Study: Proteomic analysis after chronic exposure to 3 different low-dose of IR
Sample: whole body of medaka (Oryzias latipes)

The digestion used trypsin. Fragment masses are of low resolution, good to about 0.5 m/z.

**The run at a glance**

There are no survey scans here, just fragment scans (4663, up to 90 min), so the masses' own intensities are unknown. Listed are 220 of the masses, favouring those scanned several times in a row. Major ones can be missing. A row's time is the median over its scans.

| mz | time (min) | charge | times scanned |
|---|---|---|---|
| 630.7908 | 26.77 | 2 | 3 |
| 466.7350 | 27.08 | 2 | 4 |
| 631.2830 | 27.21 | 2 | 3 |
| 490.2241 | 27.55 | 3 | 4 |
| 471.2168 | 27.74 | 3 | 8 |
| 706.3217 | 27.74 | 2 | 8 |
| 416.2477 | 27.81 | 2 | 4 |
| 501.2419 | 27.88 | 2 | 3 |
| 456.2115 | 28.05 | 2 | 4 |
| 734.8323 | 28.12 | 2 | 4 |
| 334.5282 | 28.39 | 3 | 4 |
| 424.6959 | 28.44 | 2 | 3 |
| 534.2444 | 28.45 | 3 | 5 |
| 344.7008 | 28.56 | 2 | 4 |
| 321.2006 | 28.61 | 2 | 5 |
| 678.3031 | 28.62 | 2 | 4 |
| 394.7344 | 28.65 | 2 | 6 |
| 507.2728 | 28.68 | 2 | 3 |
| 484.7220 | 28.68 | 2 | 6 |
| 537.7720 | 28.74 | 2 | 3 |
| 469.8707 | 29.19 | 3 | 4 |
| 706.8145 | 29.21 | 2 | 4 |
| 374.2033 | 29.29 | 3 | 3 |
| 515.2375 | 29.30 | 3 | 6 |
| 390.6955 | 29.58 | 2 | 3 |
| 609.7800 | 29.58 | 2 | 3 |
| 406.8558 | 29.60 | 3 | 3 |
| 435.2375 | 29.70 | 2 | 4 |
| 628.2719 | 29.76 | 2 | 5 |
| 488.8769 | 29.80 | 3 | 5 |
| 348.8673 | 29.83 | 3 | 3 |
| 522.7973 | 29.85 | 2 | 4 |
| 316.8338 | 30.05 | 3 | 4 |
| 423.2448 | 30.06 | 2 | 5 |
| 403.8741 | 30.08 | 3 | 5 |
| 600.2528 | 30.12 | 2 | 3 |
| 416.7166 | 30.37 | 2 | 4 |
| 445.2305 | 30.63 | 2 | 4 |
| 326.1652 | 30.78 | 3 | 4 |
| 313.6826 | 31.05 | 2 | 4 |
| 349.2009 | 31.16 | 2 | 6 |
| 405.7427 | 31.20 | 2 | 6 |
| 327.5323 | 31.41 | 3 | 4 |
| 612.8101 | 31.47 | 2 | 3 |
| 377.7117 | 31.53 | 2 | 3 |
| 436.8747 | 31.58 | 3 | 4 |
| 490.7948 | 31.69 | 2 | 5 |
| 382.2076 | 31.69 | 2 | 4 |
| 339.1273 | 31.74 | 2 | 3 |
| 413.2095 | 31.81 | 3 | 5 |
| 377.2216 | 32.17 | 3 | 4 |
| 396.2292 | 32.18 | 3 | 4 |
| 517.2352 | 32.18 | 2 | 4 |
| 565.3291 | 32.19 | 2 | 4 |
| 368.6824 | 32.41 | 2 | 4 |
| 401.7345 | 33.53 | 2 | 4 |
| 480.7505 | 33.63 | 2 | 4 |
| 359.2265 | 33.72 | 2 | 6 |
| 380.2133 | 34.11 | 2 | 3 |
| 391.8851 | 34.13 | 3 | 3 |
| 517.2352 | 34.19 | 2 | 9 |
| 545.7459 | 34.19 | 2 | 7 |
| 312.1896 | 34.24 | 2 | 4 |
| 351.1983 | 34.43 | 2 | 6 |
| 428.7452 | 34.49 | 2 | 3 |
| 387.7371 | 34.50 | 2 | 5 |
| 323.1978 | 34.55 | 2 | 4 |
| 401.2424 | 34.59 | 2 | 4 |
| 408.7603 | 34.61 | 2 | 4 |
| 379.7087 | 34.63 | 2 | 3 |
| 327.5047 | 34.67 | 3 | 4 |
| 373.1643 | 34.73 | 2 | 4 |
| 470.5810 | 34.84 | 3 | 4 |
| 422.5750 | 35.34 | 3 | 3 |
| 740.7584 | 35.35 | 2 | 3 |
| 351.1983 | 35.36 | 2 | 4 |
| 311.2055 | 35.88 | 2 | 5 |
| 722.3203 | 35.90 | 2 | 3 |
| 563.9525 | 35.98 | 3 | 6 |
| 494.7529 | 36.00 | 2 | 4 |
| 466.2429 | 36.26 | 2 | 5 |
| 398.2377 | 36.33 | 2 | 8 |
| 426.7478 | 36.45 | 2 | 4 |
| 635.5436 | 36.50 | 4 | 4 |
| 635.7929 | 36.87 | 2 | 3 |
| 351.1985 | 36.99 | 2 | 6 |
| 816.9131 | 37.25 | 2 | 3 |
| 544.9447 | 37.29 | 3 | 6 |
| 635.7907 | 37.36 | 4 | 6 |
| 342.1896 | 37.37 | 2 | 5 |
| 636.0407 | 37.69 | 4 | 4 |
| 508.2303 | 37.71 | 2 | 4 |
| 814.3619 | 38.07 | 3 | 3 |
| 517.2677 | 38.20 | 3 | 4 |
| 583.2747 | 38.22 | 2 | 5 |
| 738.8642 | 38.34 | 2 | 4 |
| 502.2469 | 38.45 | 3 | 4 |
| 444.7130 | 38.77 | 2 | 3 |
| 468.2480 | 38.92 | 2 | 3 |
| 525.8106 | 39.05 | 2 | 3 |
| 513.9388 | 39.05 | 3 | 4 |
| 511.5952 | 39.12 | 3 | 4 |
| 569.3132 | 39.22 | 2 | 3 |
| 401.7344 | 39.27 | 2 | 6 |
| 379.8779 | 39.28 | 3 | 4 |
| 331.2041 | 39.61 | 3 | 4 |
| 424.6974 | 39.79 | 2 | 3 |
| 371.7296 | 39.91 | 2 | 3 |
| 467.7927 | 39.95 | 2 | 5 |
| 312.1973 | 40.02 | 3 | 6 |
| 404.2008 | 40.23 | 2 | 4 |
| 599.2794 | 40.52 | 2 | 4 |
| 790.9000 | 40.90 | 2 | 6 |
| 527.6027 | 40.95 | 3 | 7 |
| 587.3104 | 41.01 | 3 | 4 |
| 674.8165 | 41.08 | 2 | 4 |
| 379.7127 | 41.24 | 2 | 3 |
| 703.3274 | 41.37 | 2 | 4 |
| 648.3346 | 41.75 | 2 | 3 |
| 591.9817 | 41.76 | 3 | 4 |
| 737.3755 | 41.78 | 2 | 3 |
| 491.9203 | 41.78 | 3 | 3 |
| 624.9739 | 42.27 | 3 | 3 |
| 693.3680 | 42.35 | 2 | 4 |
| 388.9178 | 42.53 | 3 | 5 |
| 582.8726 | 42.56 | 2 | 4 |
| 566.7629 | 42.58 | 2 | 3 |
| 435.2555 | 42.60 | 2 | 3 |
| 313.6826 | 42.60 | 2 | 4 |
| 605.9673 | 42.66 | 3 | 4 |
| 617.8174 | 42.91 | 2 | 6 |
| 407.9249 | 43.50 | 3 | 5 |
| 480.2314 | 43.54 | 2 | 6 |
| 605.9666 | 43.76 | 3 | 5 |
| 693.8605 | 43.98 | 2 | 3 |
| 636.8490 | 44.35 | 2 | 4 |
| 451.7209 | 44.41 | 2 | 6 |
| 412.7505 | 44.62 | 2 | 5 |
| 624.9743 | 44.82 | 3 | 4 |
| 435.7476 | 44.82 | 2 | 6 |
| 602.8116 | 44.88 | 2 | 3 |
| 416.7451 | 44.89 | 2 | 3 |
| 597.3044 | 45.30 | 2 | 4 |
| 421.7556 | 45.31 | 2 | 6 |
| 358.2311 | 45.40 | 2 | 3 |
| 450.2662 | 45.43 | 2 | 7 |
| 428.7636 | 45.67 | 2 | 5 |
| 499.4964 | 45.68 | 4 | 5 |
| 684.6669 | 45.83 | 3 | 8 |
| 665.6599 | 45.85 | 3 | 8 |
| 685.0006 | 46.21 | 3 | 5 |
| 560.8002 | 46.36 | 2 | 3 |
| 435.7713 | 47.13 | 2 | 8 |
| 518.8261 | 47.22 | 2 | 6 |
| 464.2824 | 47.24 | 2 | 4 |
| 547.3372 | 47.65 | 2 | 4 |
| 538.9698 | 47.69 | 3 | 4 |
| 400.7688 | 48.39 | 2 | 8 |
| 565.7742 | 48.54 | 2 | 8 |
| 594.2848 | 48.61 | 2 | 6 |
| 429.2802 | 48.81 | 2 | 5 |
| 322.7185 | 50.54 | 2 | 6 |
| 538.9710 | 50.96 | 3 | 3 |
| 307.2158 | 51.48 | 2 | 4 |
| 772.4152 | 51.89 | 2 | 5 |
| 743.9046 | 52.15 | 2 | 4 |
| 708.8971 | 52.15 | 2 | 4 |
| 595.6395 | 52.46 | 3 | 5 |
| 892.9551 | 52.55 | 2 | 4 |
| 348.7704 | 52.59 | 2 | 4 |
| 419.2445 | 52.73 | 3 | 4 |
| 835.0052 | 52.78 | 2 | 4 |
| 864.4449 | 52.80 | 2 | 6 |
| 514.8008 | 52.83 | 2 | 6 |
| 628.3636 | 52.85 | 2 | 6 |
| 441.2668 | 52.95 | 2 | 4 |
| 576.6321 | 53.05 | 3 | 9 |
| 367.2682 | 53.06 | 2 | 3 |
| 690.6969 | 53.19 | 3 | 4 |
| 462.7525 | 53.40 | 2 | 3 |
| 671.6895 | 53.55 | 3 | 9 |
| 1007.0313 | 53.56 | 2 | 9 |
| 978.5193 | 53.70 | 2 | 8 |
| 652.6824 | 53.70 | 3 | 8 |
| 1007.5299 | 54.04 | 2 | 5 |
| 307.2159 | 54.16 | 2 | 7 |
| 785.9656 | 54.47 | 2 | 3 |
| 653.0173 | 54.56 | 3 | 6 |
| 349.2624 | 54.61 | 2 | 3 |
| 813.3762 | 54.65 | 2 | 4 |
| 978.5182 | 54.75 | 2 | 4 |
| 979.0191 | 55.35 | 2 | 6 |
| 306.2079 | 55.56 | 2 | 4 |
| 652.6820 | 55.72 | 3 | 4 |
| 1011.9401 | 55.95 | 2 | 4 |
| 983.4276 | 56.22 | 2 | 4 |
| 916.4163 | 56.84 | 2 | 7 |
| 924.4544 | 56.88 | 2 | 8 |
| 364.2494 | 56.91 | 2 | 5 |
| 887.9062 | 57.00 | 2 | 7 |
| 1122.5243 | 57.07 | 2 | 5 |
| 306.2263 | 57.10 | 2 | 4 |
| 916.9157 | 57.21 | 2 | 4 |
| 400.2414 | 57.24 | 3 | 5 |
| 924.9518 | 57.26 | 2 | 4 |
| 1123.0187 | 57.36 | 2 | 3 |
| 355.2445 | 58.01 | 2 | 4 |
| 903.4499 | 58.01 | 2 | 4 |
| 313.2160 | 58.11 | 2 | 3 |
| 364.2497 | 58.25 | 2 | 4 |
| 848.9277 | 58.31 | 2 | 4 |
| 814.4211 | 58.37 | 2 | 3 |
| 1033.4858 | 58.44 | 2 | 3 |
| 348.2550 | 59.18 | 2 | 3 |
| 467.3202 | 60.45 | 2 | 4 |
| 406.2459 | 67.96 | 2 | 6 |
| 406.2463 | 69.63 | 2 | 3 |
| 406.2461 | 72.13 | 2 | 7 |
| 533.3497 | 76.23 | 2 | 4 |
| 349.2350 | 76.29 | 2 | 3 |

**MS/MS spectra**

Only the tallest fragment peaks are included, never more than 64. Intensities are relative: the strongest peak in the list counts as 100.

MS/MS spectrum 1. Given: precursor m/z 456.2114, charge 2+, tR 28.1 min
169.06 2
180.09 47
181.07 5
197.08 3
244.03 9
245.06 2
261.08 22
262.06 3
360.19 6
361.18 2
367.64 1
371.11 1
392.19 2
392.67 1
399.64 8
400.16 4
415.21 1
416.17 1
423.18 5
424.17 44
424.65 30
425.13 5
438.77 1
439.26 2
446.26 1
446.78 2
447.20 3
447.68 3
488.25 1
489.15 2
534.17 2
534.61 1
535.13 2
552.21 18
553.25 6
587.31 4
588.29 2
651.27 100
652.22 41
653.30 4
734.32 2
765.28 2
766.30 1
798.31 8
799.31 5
Peptide: LM(ox)VEM(ox)EK (confidence 99%)
Assigned peaks: y3 at 423.18, y4 at 552.21, y5 at 651.27, y6 at 798.31, y6^2 at 399.64, b2 at 261.08, b3 at 360.19, b4 at 489.15, y4-H2O at 534.17, b2-NH3 at 244.03, prec-H2O^2 at 447.20, b3+i at 361.18, y4+i at 553.25, y5+i at 652.22, y6+i at 799.31

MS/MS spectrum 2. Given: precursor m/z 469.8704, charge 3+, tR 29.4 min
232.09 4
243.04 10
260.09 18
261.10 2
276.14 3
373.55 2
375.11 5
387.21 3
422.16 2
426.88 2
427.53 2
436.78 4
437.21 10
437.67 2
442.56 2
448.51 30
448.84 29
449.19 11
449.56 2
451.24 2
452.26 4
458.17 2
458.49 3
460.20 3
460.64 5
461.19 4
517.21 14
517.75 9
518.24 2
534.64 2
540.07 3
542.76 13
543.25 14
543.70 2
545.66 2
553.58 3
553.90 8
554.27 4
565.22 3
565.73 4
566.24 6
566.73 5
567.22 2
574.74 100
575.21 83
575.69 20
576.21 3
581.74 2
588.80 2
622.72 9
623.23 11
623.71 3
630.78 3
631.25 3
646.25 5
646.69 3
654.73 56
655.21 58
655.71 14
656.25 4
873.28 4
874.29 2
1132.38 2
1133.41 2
Peptide: VC(cam)DLM(ox)AHMASKE (confidence 98%)
Assigned peaks: y2 at 276.14, y5 at 565.22, y7^2 at 387.21, y8^2 at 460.64, y9^2 at 517.21, y10^2 at 574.74, y11^2 at 655.21, y11^3 at 437.21, b2 at 260.09, b3 at 375.11, b10 at 1132.38, b11^2 at 630.78, a2 at 232.09

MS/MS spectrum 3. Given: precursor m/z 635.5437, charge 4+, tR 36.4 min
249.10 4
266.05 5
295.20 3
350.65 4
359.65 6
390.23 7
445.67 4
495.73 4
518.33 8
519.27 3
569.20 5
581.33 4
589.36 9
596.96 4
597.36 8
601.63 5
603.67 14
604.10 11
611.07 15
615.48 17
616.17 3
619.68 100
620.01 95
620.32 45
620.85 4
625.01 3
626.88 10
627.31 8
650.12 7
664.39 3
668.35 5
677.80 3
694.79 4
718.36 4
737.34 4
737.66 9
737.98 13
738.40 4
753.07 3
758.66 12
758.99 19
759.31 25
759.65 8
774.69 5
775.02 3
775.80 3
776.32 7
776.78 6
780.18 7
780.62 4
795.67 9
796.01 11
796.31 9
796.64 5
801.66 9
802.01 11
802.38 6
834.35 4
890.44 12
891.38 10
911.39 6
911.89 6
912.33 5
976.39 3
Peptide: HQGVM(ox)VGM(ox)GQKDSYVGDEAQSKR (confidence 99%)
Assigned peaks: y3 at 390.23, y4 at 518.33, y5 at 589.36, y6 at 718.36, y8 at 890.44, y11^2 at 620.01, y12^2 at 677.80, y21^3 at 758.99, y22^3 at 801.66, b2 at 266.05, b5 at 569.20, b6 at 668.35, b2-NH3 at 249.10, y4+i at 519.27

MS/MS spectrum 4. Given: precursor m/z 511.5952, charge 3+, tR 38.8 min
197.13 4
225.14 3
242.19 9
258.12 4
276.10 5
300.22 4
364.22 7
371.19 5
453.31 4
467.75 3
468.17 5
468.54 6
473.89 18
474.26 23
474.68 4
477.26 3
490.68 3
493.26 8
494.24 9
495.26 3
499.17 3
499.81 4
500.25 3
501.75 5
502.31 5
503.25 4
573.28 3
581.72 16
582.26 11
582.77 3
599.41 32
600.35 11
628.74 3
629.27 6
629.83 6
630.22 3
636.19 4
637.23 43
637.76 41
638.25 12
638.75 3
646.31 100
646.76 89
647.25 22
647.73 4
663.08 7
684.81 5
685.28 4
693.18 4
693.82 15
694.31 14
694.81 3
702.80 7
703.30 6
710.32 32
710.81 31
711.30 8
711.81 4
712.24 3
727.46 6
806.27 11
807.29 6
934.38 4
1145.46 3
Peptide: LKEC(cam)C(cam)DKPLLEK (confidence 99%)
Assigned peaks: y2 at 276.10, y4 at 502.31, y5 at 599.41, y6 at 727.46, y6^2 at 364.22, y8^2 at 501.75, y9^2 at 581.72, y10^2 at 646.31, y11^2 at 710.32, y11^3 at 474.26, b2 at 242.19, b6 at 806.27, b7 at 934.38, b7^2 at 467.75, b11^2 at 693.82, y2-H2O at 258.12, b2-NH3 at 225.14, y5+i at 600.35, b6+i at 807.29

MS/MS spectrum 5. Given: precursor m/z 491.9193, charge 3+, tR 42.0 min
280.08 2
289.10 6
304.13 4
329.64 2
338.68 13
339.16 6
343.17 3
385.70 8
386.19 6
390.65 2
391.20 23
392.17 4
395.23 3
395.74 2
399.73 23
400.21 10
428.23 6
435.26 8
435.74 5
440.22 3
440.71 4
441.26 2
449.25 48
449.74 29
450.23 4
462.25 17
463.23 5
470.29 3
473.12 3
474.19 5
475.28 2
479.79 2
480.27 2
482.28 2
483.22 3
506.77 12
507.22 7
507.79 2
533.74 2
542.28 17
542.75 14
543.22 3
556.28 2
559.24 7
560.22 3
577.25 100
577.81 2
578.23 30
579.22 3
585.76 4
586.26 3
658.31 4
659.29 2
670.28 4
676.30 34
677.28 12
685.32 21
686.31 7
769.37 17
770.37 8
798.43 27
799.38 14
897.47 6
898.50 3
Peptide: KVAEQELVDASER (confidence 99%)
Assigned peaks: y2 at 304.13, y3 at 391.20, y4 at 462.25, y5 at 577.25, y6 at 676.30, y6^2 at 338.68, y7^2 at 395.23, b4 at 428.23, b5 at 556.28, b6 at 685.32, b6^2 at 343.17, b7 at 798.43, b7^2 at 399.73, b8 at 897.47, b8^2 at 449.25, b9^2 at 506.77, b10^2 at 542.28, b11^2 at 585.76, y5-H2O at 559.24, y3+i at 392.17, y4+i at 463.23, y6+i at 677.28, b6+i at 686.31, b7+i at 799.38, b8+i at 898.50

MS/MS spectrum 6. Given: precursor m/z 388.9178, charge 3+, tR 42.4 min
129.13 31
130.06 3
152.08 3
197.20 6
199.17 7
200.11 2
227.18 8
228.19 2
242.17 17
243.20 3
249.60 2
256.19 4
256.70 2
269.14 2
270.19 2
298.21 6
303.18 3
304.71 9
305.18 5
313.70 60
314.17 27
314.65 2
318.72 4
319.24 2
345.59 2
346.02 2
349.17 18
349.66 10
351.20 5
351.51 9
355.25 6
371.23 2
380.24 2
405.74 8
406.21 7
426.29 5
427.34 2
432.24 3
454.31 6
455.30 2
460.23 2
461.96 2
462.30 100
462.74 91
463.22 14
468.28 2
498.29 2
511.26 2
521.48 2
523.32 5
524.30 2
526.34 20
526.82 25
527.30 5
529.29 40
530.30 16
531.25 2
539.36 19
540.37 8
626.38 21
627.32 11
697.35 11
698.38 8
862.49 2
Peptide: IKIIAPPERK (confidence 99%)
Assigned peaks: y2 at 303.18, y2^2 at 152.08, y3 at 432.24, y4 at 529.29, y5 at 626.38, y5^2 at 313.70, y6 at 697.35, y6^2 at 349.17, y7^2 at 405.74, y8^2 at 462.30, y9^2 at 526.82, y9^3 at 351.51, b2 at 242.17, b3 at 355.25, b4 at 468.28, b5 at 539.36, b5^2 at 270.19, b6^2 at 318.72, b8 at 862.49, y1-H2O at 129.13, y4-H2O at 511.26, y5-H2O^2 at 304.71, y4+i at 530.30, b5+i at 540.37, y5+i at 627.32

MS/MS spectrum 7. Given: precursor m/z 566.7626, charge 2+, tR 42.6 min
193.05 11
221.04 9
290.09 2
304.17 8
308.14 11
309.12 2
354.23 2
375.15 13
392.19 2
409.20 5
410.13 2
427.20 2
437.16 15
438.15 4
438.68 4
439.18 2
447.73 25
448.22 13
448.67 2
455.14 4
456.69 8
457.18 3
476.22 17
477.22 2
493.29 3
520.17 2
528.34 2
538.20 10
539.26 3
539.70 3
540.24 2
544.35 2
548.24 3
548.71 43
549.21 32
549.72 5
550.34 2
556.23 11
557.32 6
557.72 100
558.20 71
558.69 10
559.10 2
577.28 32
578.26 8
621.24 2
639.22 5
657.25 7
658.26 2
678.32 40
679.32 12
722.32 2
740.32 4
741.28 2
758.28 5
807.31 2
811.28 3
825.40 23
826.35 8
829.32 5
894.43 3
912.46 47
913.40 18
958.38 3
Peptide: GYSFTTTAER (confidence 99%)
Assigned peaks: y2 at 304.17, y3 at 375.15, y4 at 476.22, y5 at 577.28, y6 at 678.32, y7 at 825.40, y8 at 912.46, y8^2 at 456.69, b2 at 221.04, b3 at 308.14, b4 at 455.14, b5 at 556.23, b6 at 657.25, b7 at 758.28, b8 at 829.32, b9 at 958.38, y8-H2O at 894.43, y8-H2O^2 at 447.73, b3-H2O at 290.09, b4-H2O at 437.16, b6-H2O at 639.22, b7-H2O at 740.32, b8-H2O at 811.28, a2 at 193.05, a4 at 427.20, b5-H2O or y9^2 at 538.20, prec-H2O^2 at 557.72, y4+i at 477.22, y5+i at 578.26, b6+i at 658.26, y6+i at 679.32, y7+i at 826.35, y8+i at 913.40

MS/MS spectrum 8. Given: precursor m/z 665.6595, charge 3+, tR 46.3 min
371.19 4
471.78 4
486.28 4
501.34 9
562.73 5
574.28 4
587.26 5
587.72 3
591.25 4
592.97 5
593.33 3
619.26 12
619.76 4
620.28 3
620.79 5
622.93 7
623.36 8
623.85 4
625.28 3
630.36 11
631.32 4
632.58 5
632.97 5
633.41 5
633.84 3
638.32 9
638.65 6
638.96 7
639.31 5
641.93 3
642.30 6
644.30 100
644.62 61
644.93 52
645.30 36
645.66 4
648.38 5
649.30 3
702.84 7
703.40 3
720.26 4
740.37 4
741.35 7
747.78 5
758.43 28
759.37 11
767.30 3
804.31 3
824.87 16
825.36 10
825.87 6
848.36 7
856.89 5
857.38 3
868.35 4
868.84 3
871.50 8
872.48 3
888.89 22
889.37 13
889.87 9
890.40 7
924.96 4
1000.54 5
Peptide: AM(ox)KDEEKM(ox)ELQEIQLK (confidence 99%)
Assigned peaks: y4 at 501.34, y5 at 630.36, y6 at 758.43, y7 at 871.50, y8 at 1000.54, y10^2 at 638.32, y11^2 at 702.84, y13^2 at 824.87, y14^2 at 888.89, b5 at 591.25, b6 at 720.26, b7 at 848.36, b9^2 at 562.73, b10^2 at 619.26, b12^2 at 747.78, b13^2 at 804.31, b14^2 at 868.35, b15^2 at 924.96, y6-H2O at 740.37, y6-NH3 at 741.35, y5+i at 631.32, y6+i at 759.37, y7+i at 872.48

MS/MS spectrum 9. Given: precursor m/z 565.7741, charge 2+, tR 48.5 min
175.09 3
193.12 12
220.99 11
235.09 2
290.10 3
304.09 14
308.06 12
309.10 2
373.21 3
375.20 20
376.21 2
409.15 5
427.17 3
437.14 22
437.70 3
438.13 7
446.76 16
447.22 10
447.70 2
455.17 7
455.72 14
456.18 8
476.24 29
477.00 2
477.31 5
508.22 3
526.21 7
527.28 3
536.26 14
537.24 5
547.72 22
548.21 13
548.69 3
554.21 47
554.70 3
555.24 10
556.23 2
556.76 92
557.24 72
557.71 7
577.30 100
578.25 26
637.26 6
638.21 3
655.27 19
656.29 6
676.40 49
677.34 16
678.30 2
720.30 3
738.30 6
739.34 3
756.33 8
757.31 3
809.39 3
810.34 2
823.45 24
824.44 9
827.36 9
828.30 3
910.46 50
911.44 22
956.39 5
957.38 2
Peptide: GYSFVTTAER (confidence 99%)
Assigned peaks: y1 at 175.09, y2 at 304.09, y3 at 375.20, y4 at 476.24, y5 at 577.30, y6 at 676.40, y7 at 823.45, y8 at 910.46, y8^2 at 455.72, b2 at 220.99, b3 at 308.06, b4 at 455.17, b5 at 554.21, b6 at 655.27, b7 at 756.33, b8 at 827.36, b9 at 956.39, y8-H2O^2 at 446.76, b3-H2O at 290.10, b4-H2O at 437.14, b5-H2O at 536.26, b6-H2O at 637.26, b7-H2O at 738.30, b8-H2O at 809.39, a2 at 193.12, a4 at 427.17, prec-H2O^2 at 556.76, y3+i at 376.21, y5+i at 578.25, b6-H2O+i at 638.21, b6+i at 656.29, y6+i at 677.34, b7-H2O+i at 739.34, b7+i at 757.31, y7+i at 824.44, b8+i at 828.30, y8+i at 911.44, b9+i at 957.38

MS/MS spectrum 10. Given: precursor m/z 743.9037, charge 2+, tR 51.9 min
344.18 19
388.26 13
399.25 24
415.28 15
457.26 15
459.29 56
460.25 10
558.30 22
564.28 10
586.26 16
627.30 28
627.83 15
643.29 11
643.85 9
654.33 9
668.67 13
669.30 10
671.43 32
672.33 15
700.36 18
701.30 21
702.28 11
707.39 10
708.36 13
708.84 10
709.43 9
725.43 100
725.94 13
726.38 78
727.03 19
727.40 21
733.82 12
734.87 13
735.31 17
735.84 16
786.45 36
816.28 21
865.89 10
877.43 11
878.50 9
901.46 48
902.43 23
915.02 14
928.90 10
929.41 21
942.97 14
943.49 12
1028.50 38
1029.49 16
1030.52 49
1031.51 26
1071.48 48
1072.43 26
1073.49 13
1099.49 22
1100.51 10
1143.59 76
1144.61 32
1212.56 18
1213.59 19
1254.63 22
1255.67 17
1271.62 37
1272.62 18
Peptide: SKQLEDDLVALQK (confidence 99%)
Assigned peaks: y3 at 388.26, y4 at 459.29, y5 at 558.30, y6 at 671.43, y7 at 786.45, y8 at 901.46, y9 at 1030.52, y10 at 1143.59, y11 at 1271.62, y12^2 at 700.36, b3 at 344.18, b4 at 457.26, b5 at 586.26, b6 at 701.30, b7 at 816.28, b8 at 929.41, b9 at 1028.50, b10 at 1099.49, b11 at 1212.56, y11-NH3 at 1254.63, prec-H2O^2 at 734.87, y4+i at 460.25, y6+i at 672.33, b6+i at 702.28, y8+i at 902.43, b9+i at 1029.49, y9+i at 1031.51, b10+i at 1100.51, y10+i at 1144.61, y11-NH3+i at 1255.67, y11+i at 1272.62

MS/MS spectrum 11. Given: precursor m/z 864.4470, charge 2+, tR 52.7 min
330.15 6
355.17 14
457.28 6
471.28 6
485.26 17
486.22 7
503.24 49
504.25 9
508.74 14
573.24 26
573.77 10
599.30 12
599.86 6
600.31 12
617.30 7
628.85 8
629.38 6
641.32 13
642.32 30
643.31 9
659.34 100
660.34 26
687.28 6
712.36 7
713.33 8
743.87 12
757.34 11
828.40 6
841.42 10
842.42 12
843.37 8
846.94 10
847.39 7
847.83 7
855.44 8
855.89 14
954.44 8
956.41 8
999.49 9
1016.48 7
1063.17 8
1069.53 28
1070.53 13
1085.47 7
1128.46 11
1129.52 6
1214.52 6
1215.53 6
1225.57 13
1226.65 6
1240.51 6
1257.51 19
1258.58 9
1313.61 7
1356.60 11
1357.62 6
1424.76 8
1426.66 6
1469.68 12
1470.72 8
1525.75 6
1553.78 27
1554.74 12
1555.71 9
Peptide: IQLVEEELDRAQER (confidence 99%)
Assigned peaks: y4 at 503.24, y5 at 659.34, y8 at 1016.48, y8^2 at 508.74, y9^2 at 573.24, y11^2 at 687.28, y12^2 at 743.87, b3 at 355.17, b6 at 712.36, b7 at 841.42, b8 at 954.44, b9 at 1069.53, b10 at 1225.57, b12 at 1424.76, b13 at 1553.78, y4-H2O at 485.26, y5-H2O at 641.32, y5-NH3 at 642.32, y6-NH3 at 757.34, y8-NH3 at 999.49, y9-NH3 at 1128.46, y10-NH3 at 1257.51, y10-H2O^2 at 628.85, y11-NH3 at 1356.60, y12-NH3 at 1469.68, a13 at 1525.75, prec-H2O^2 at 855.44, y4+i at 504.25, y5-NH3+i at 643.31, y5+i at 660.34, b9+i at 1070.53, y9-NH3+i at 1129.52, b10+i at 1226.65, y10-NH3+i at 1258.58, y11-NH3+i at 1357.62, y12-NH3+i at 1470.72, b13+i at 1554.74

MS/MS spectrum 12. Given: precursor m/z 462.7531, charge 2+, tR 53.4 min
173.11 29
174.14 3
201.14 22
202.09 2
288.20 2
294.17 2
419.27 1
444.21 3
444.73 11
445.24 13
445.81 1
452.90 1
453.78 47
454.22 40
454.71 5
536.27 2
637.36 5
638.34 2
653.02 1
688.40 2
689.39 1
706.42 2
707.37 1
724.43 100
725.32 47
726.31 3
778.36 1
Peptide: SLSTELFK (confidence 99%)
Assigned peaks: y2 at 294.17, y5 at 637.36, y6 at 724.43, b2 at 201.14, b3 at 288.20, b7 at 778.36, y6-H2O at 706.42, a2 at 173.11, prec-H2O^2 at 453.78, y5+i at 638.34, y6+i at 725.32

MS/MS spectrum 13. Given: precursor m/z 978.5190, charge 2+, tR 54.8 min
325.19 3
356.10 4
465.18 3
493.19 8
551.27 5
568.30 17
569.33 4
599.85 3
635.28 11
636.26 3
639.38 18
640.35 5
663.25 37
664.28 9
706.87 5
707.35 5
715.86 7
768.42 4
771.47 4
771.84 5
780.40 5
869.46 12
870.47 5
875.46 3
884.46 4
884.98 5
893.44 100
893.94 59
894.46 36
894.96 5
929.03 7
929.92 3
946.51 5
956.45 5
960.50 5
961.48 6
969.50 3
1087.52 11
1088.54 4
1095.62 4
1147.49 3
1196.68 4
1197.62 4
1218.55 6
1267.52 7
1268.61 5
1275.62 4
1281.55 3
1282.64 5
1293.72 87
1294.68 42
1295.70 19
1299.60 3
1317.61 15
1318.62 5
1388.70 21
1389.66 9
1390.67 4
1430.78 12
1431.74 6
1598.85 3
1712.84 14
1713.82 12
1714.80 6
Peptide: VAPEEHPTLLTEAPLNPK (confidence 99%)
Assigned peaks: y5 at 568.30, y6 at 639.38, y7 at 768.42, y8 at 869.46, y10 at 1095.62, y11 at 1196.68, y12 at 1293.72, y13 at 1430.78, y13^2 at 715.86, y14^2 at 780.40, y16^2 at 893.44, y17^2 at 929.03, b6 at 663.25, b10 at 1087.52, b12 at 1317.61, b13 at 1388.70, b15 at 1598.85, b16 at 1712.84, y5-NH3 at 551.27, y12-H2O at 1275.62, y13-H2O^2 at 706.87, y16-H2O^2 at 884.46, b9-H2O at 956.45, b12-H2O at 1299.60, a6 at 635.28, a9 at 946.51, prec-H2O^2 at 969.50, y5+i at 569.33, y6+i at 640.35, b6+i at 664.28, y8+i at 870.47, b10+i at 1088.54, y11+i at 1197.62, y12+i at 1294.68, b12+i at 1318.62, b13+i at 1389.66, y13+i at 1431.74, b16+i at 1713.82

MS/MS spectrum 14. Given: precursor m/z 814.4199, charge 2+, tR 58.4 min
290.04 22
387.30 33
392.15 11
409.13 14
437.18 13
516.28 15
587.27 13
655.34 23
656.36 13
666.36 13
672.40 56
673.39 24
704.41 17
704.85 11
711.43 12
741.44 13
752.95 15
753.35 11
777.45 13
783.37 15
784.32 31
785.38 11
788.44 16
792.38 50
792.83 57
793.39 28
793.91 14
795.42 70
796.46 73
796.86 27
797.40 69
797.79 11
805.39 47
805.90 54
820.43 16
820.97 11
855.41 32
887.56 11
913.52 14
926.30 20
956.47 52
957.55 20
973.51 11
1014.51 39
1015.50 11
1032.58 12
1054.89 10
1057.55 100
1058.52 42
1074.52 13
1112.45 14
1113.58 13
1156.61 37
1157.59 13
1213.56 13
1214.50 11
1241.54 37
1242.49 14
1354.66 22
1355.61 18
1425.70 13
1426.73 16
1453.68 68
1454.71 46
Compared with scan 9, the neutral mass is about 497.29 Da heavier. The peaks in common include that scan's b6 and b9. Shifted by that mass, divided by the ion's charge: scan 9's y1 to 672.40 (y5 here), y4 to 973.51 (y8 here), y5 to 1074.52 (y9 here), y8^2 to 704.41 (y12^2 here).
Peptide: GYSFVTTAEREIVR (confidence 99%)
Assigned peaks: y3 at 387.30, y4 at 516.28, y5 at 672.40, y8 at 973.51, y9 at 1074.52, y10^2 at 587.27, y12^2 at 704.41, b6 at 655.34, b9 at 956.47, b10 at 1112.45, b11 at 1241.54, b12 at 1354.66, b13 at 1453.68, y6-H2O at 783.37, y9-NH3 at 1057.55, y10-NH3 at 1156.61, b3-H2O at 290.04, b4-H2O at 437.18, a11 at 1213.56, a13 at 1425.70, prec-H2O^2 at 805.90, y5+i at 673.39, b9+i at 957.55, y9-NH3+i at 1058.52, y10-NH3+i at 1157.59, b11+i at 1242.49, b12+i at 1355.61, b13+i at 1454.71

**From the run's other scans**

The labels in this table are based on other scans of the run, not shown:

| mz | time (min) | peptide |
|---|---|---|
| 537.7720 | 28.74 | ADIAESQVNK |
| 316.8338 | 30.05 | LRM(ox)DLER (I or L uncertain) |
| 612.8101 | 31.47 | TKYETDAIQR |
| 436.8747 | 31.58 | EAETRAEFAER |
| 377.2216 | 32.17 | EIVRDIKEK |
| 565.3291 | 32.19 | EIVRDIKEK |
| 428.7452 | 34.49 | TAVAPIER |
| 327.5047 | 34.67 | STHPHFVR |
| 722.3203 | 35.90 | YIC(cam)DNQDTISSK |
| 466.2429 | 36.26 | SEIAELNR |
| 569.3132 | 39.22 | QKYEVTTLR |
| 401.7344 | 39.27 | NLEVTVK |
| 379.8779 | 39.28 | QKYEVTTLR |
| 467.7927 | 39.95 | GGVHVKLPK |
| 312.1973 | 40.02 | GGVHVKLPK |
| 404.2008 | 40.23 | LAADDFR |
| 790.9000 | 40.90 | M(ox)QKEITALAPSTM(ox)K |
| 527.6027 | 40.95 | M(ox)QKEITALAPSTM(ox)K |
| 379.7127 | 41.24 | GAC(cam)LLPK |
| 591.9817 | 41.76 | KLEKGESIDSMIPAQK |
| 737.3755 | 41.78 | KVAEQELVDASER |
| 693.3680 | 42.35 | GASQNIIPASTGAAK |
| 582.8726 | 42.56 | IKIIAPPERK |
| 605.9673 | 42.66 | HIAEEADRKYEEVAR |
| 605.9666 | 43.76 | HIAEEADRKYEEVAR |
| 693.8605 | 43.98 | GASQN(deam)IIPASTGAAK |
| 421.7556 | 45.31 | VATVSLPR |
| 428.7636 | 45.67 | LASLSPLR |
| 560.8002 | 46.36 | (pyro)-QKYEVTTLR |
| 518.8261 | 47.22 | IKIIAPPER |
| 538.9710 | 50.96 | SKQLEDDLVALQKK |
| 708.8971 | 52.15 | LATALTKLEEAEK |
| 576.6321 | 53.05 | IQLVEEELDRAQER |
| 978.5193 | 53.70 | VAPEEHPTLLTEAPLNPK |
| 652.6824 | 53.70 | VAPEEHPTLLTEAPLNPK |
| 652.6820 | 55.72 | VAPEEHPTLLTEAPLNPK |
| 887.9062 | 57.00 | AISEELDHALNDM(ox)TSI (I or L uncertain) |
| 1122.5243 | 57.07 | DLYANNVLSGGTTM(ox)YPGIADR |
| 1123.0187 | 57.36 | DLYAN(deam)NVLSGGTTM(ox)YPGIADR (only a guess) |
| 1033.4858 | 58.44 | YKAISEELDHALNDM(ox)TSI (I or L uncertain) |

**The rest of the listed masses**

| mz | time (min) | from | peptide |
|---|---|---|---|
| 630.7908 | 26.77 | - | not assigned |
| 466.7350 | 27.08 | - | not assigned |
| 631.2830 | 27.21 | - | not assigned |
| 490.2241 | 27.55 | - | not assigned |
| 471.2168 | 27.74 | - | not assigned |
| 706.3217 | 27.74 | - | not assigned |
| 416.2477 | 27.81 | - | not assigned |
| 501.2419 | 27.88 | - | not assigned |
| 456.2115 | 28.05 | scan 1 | LM(ox)VEM(ox)EK |
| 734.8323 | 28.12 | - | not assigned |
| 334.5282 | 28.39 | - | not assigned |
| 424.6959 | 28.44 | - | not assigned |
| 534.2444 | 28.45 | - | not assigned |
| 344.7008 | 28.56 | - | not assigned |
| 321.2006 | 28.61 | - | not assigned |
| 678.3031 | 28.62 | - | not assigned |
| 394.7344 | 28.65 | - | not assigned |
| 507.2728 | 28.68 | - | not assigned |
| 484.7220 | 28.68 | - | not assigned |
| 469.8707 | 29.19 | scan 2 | VC(cam)DLM(ox)AHMASKE |
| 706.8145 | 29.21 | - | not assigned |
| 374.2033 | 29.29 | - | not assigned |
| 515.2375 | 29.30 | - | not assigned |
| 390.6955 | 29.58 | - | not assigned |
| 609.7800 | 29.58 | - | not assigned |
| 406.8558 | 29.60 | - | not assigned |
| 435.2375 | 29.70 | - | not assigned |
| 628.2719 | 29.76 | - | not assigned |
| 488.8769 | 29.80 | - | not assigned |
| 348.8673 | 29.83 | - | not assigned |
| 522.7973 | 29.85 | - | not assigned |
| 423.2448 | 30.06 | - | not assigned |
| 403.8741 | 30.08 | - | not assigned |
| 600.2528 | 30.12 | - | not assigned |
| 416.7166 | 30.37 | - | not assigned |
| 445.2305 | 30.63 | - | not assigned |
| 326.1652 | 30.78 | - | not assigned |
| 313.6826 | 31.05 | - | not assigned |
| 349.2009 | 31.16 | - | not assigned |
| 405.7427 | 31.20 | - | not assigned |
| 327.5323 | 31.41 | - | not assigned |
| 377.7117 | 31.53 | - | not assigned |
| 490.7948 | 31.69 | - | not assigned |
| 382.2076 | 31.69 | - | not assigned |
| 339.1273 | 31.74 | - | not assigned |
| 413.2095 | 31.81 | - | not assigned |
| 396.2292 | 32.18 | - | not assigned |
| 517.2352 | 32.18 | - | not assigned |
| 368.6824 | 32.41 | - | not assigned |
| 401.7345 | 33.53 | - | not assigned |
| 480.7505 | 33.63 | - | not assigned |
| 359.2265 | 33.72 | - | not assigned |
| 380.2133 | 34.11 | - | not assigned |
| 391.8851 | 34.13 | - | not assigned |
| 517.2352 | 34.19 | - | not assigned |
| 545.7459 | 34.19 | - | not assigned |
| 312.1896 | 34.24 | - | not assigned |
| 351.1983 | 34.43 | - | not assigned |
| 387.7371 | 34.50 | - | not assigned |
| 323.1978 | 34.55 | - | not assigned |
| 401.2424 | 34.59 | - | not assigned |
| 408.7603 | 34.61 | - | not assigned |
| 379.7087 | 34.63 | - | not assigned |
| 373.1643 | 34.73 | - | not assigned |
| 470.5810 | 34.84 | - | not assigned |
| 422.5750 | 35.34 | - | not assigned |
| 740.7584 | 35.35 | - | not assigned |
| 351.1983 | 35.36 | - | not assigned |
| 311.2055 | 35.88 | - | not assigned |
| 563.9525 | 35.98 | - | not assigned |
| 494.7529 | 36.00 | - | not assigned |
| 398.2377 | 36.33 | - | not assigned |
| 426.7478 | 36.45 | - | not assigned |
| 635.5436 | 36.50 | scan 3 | HQGVM(ox)VGM(ox)GQKDSYVGDEAQSKR |
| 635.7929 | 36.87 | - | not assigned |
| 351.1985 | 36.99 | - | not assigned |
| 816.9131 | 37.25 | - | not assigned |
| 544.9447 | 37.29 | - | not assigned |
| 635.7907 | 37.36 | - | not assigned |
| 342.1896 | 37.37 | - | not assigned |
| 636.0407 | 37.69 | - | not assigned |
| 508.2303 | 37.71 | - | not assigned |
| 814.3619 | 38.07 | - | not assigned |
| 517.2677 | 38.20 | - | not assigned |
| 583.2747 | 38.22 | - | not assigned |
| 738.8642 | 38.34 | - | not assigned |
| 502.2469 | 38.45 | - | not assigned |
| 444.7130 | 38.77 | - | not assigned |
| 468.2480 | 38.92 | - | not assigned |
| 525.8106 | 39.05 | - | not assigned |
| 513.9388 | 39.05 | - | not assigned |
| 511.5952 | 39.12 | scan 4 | LKEC(cam)C(cam)DKPLLEK |
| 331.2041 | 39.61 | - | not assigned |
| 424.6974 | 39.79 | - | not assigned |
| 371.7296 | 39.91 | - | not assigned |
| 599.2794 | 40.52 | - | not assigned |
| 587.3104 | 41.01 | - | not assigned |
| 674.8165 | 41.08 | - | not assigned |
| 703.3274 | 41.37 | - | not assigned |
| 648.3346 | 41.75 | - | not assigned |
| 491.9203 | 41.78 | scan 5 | KVAEQELVDASER |
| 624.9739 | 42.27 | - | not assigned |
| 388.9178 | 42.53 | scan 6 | IKIIAPPERK |
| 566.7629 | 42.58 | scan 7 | GYSFTTTAER |
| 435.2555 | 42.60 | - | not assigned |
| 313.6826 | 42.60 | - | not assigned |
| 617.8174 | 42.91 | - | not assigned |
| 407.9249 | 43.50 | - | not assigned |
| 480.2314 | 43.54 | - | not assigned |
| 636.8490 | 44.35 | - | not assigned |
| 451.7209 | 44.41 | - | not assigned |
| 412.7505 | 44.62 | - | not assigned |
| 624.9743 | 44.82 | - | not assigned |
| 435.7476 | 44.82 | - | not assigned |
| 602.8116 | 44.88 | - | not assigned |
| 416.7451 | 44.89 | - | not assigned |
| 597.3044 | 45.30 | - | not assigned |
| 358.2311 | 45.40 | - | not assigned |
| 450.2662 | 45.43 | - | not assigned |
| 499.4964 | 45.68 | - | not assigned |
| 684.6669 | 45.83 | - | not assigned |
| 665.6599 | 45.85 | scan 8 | AM(ox)KDEEKM(ox)ELQEIQLK |
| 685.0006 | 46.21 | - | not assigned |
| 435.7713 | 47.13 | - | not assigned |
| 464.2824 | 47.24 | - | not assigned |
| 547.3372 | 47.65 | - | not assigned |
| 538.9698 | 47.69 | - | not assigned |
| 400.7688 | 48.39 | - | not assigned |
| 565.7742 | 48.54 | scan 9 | GYSFVTTAER |
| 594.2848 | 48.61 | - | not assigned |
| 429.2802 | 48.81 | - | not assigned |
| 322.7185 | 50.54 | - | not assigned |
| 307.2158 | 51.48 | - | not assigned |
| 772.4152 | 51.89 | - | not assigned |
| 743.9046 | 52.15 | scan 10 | SKQLEDDLVALQK |
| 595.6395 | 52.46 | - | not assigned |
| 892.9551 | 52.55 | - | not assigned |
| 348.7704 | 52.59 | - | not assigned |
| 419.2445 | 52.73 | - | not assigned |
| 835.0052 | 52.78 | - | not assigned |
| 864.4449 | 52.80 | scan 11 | IQLVEEELDRAQER |
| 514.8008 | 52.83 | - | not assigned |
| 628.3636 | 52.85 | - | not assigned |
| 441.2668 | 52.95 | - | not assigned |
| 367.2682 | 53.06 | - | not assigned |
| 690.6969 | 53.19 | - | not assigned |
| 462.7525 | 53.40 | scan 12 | SLSTELFK |
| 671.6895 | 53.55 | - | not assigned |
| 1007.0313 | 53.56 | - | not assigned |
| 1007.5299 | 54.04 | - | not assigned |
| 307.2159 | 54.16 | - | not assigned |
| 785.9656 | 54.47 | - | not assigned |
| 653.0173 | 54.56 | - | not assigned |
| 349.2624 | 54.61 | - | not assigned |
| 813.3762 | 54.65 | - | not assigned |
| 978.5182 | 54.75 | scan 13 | VAPEEHPTLLTEAPLNPK |
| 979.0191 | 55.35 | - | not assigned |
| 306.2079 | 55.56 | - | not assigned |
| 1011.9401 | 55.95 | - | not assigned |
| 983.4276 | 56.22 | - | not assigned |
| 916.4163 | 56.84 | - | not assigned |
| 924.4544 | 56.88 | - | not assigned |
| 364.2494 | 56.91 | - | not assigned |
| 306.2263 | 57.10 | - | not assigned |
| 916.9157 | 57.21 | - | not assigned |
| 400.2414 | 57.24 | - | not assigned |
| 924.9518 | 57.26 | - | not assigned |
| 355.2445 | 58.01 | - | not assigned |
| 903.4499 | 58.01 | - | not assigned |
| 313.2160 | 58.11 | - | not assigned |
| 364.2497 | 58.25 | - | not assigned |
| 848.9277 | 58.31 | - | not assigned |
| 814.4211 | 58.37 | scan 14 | GYSFVTTAEREIVR |
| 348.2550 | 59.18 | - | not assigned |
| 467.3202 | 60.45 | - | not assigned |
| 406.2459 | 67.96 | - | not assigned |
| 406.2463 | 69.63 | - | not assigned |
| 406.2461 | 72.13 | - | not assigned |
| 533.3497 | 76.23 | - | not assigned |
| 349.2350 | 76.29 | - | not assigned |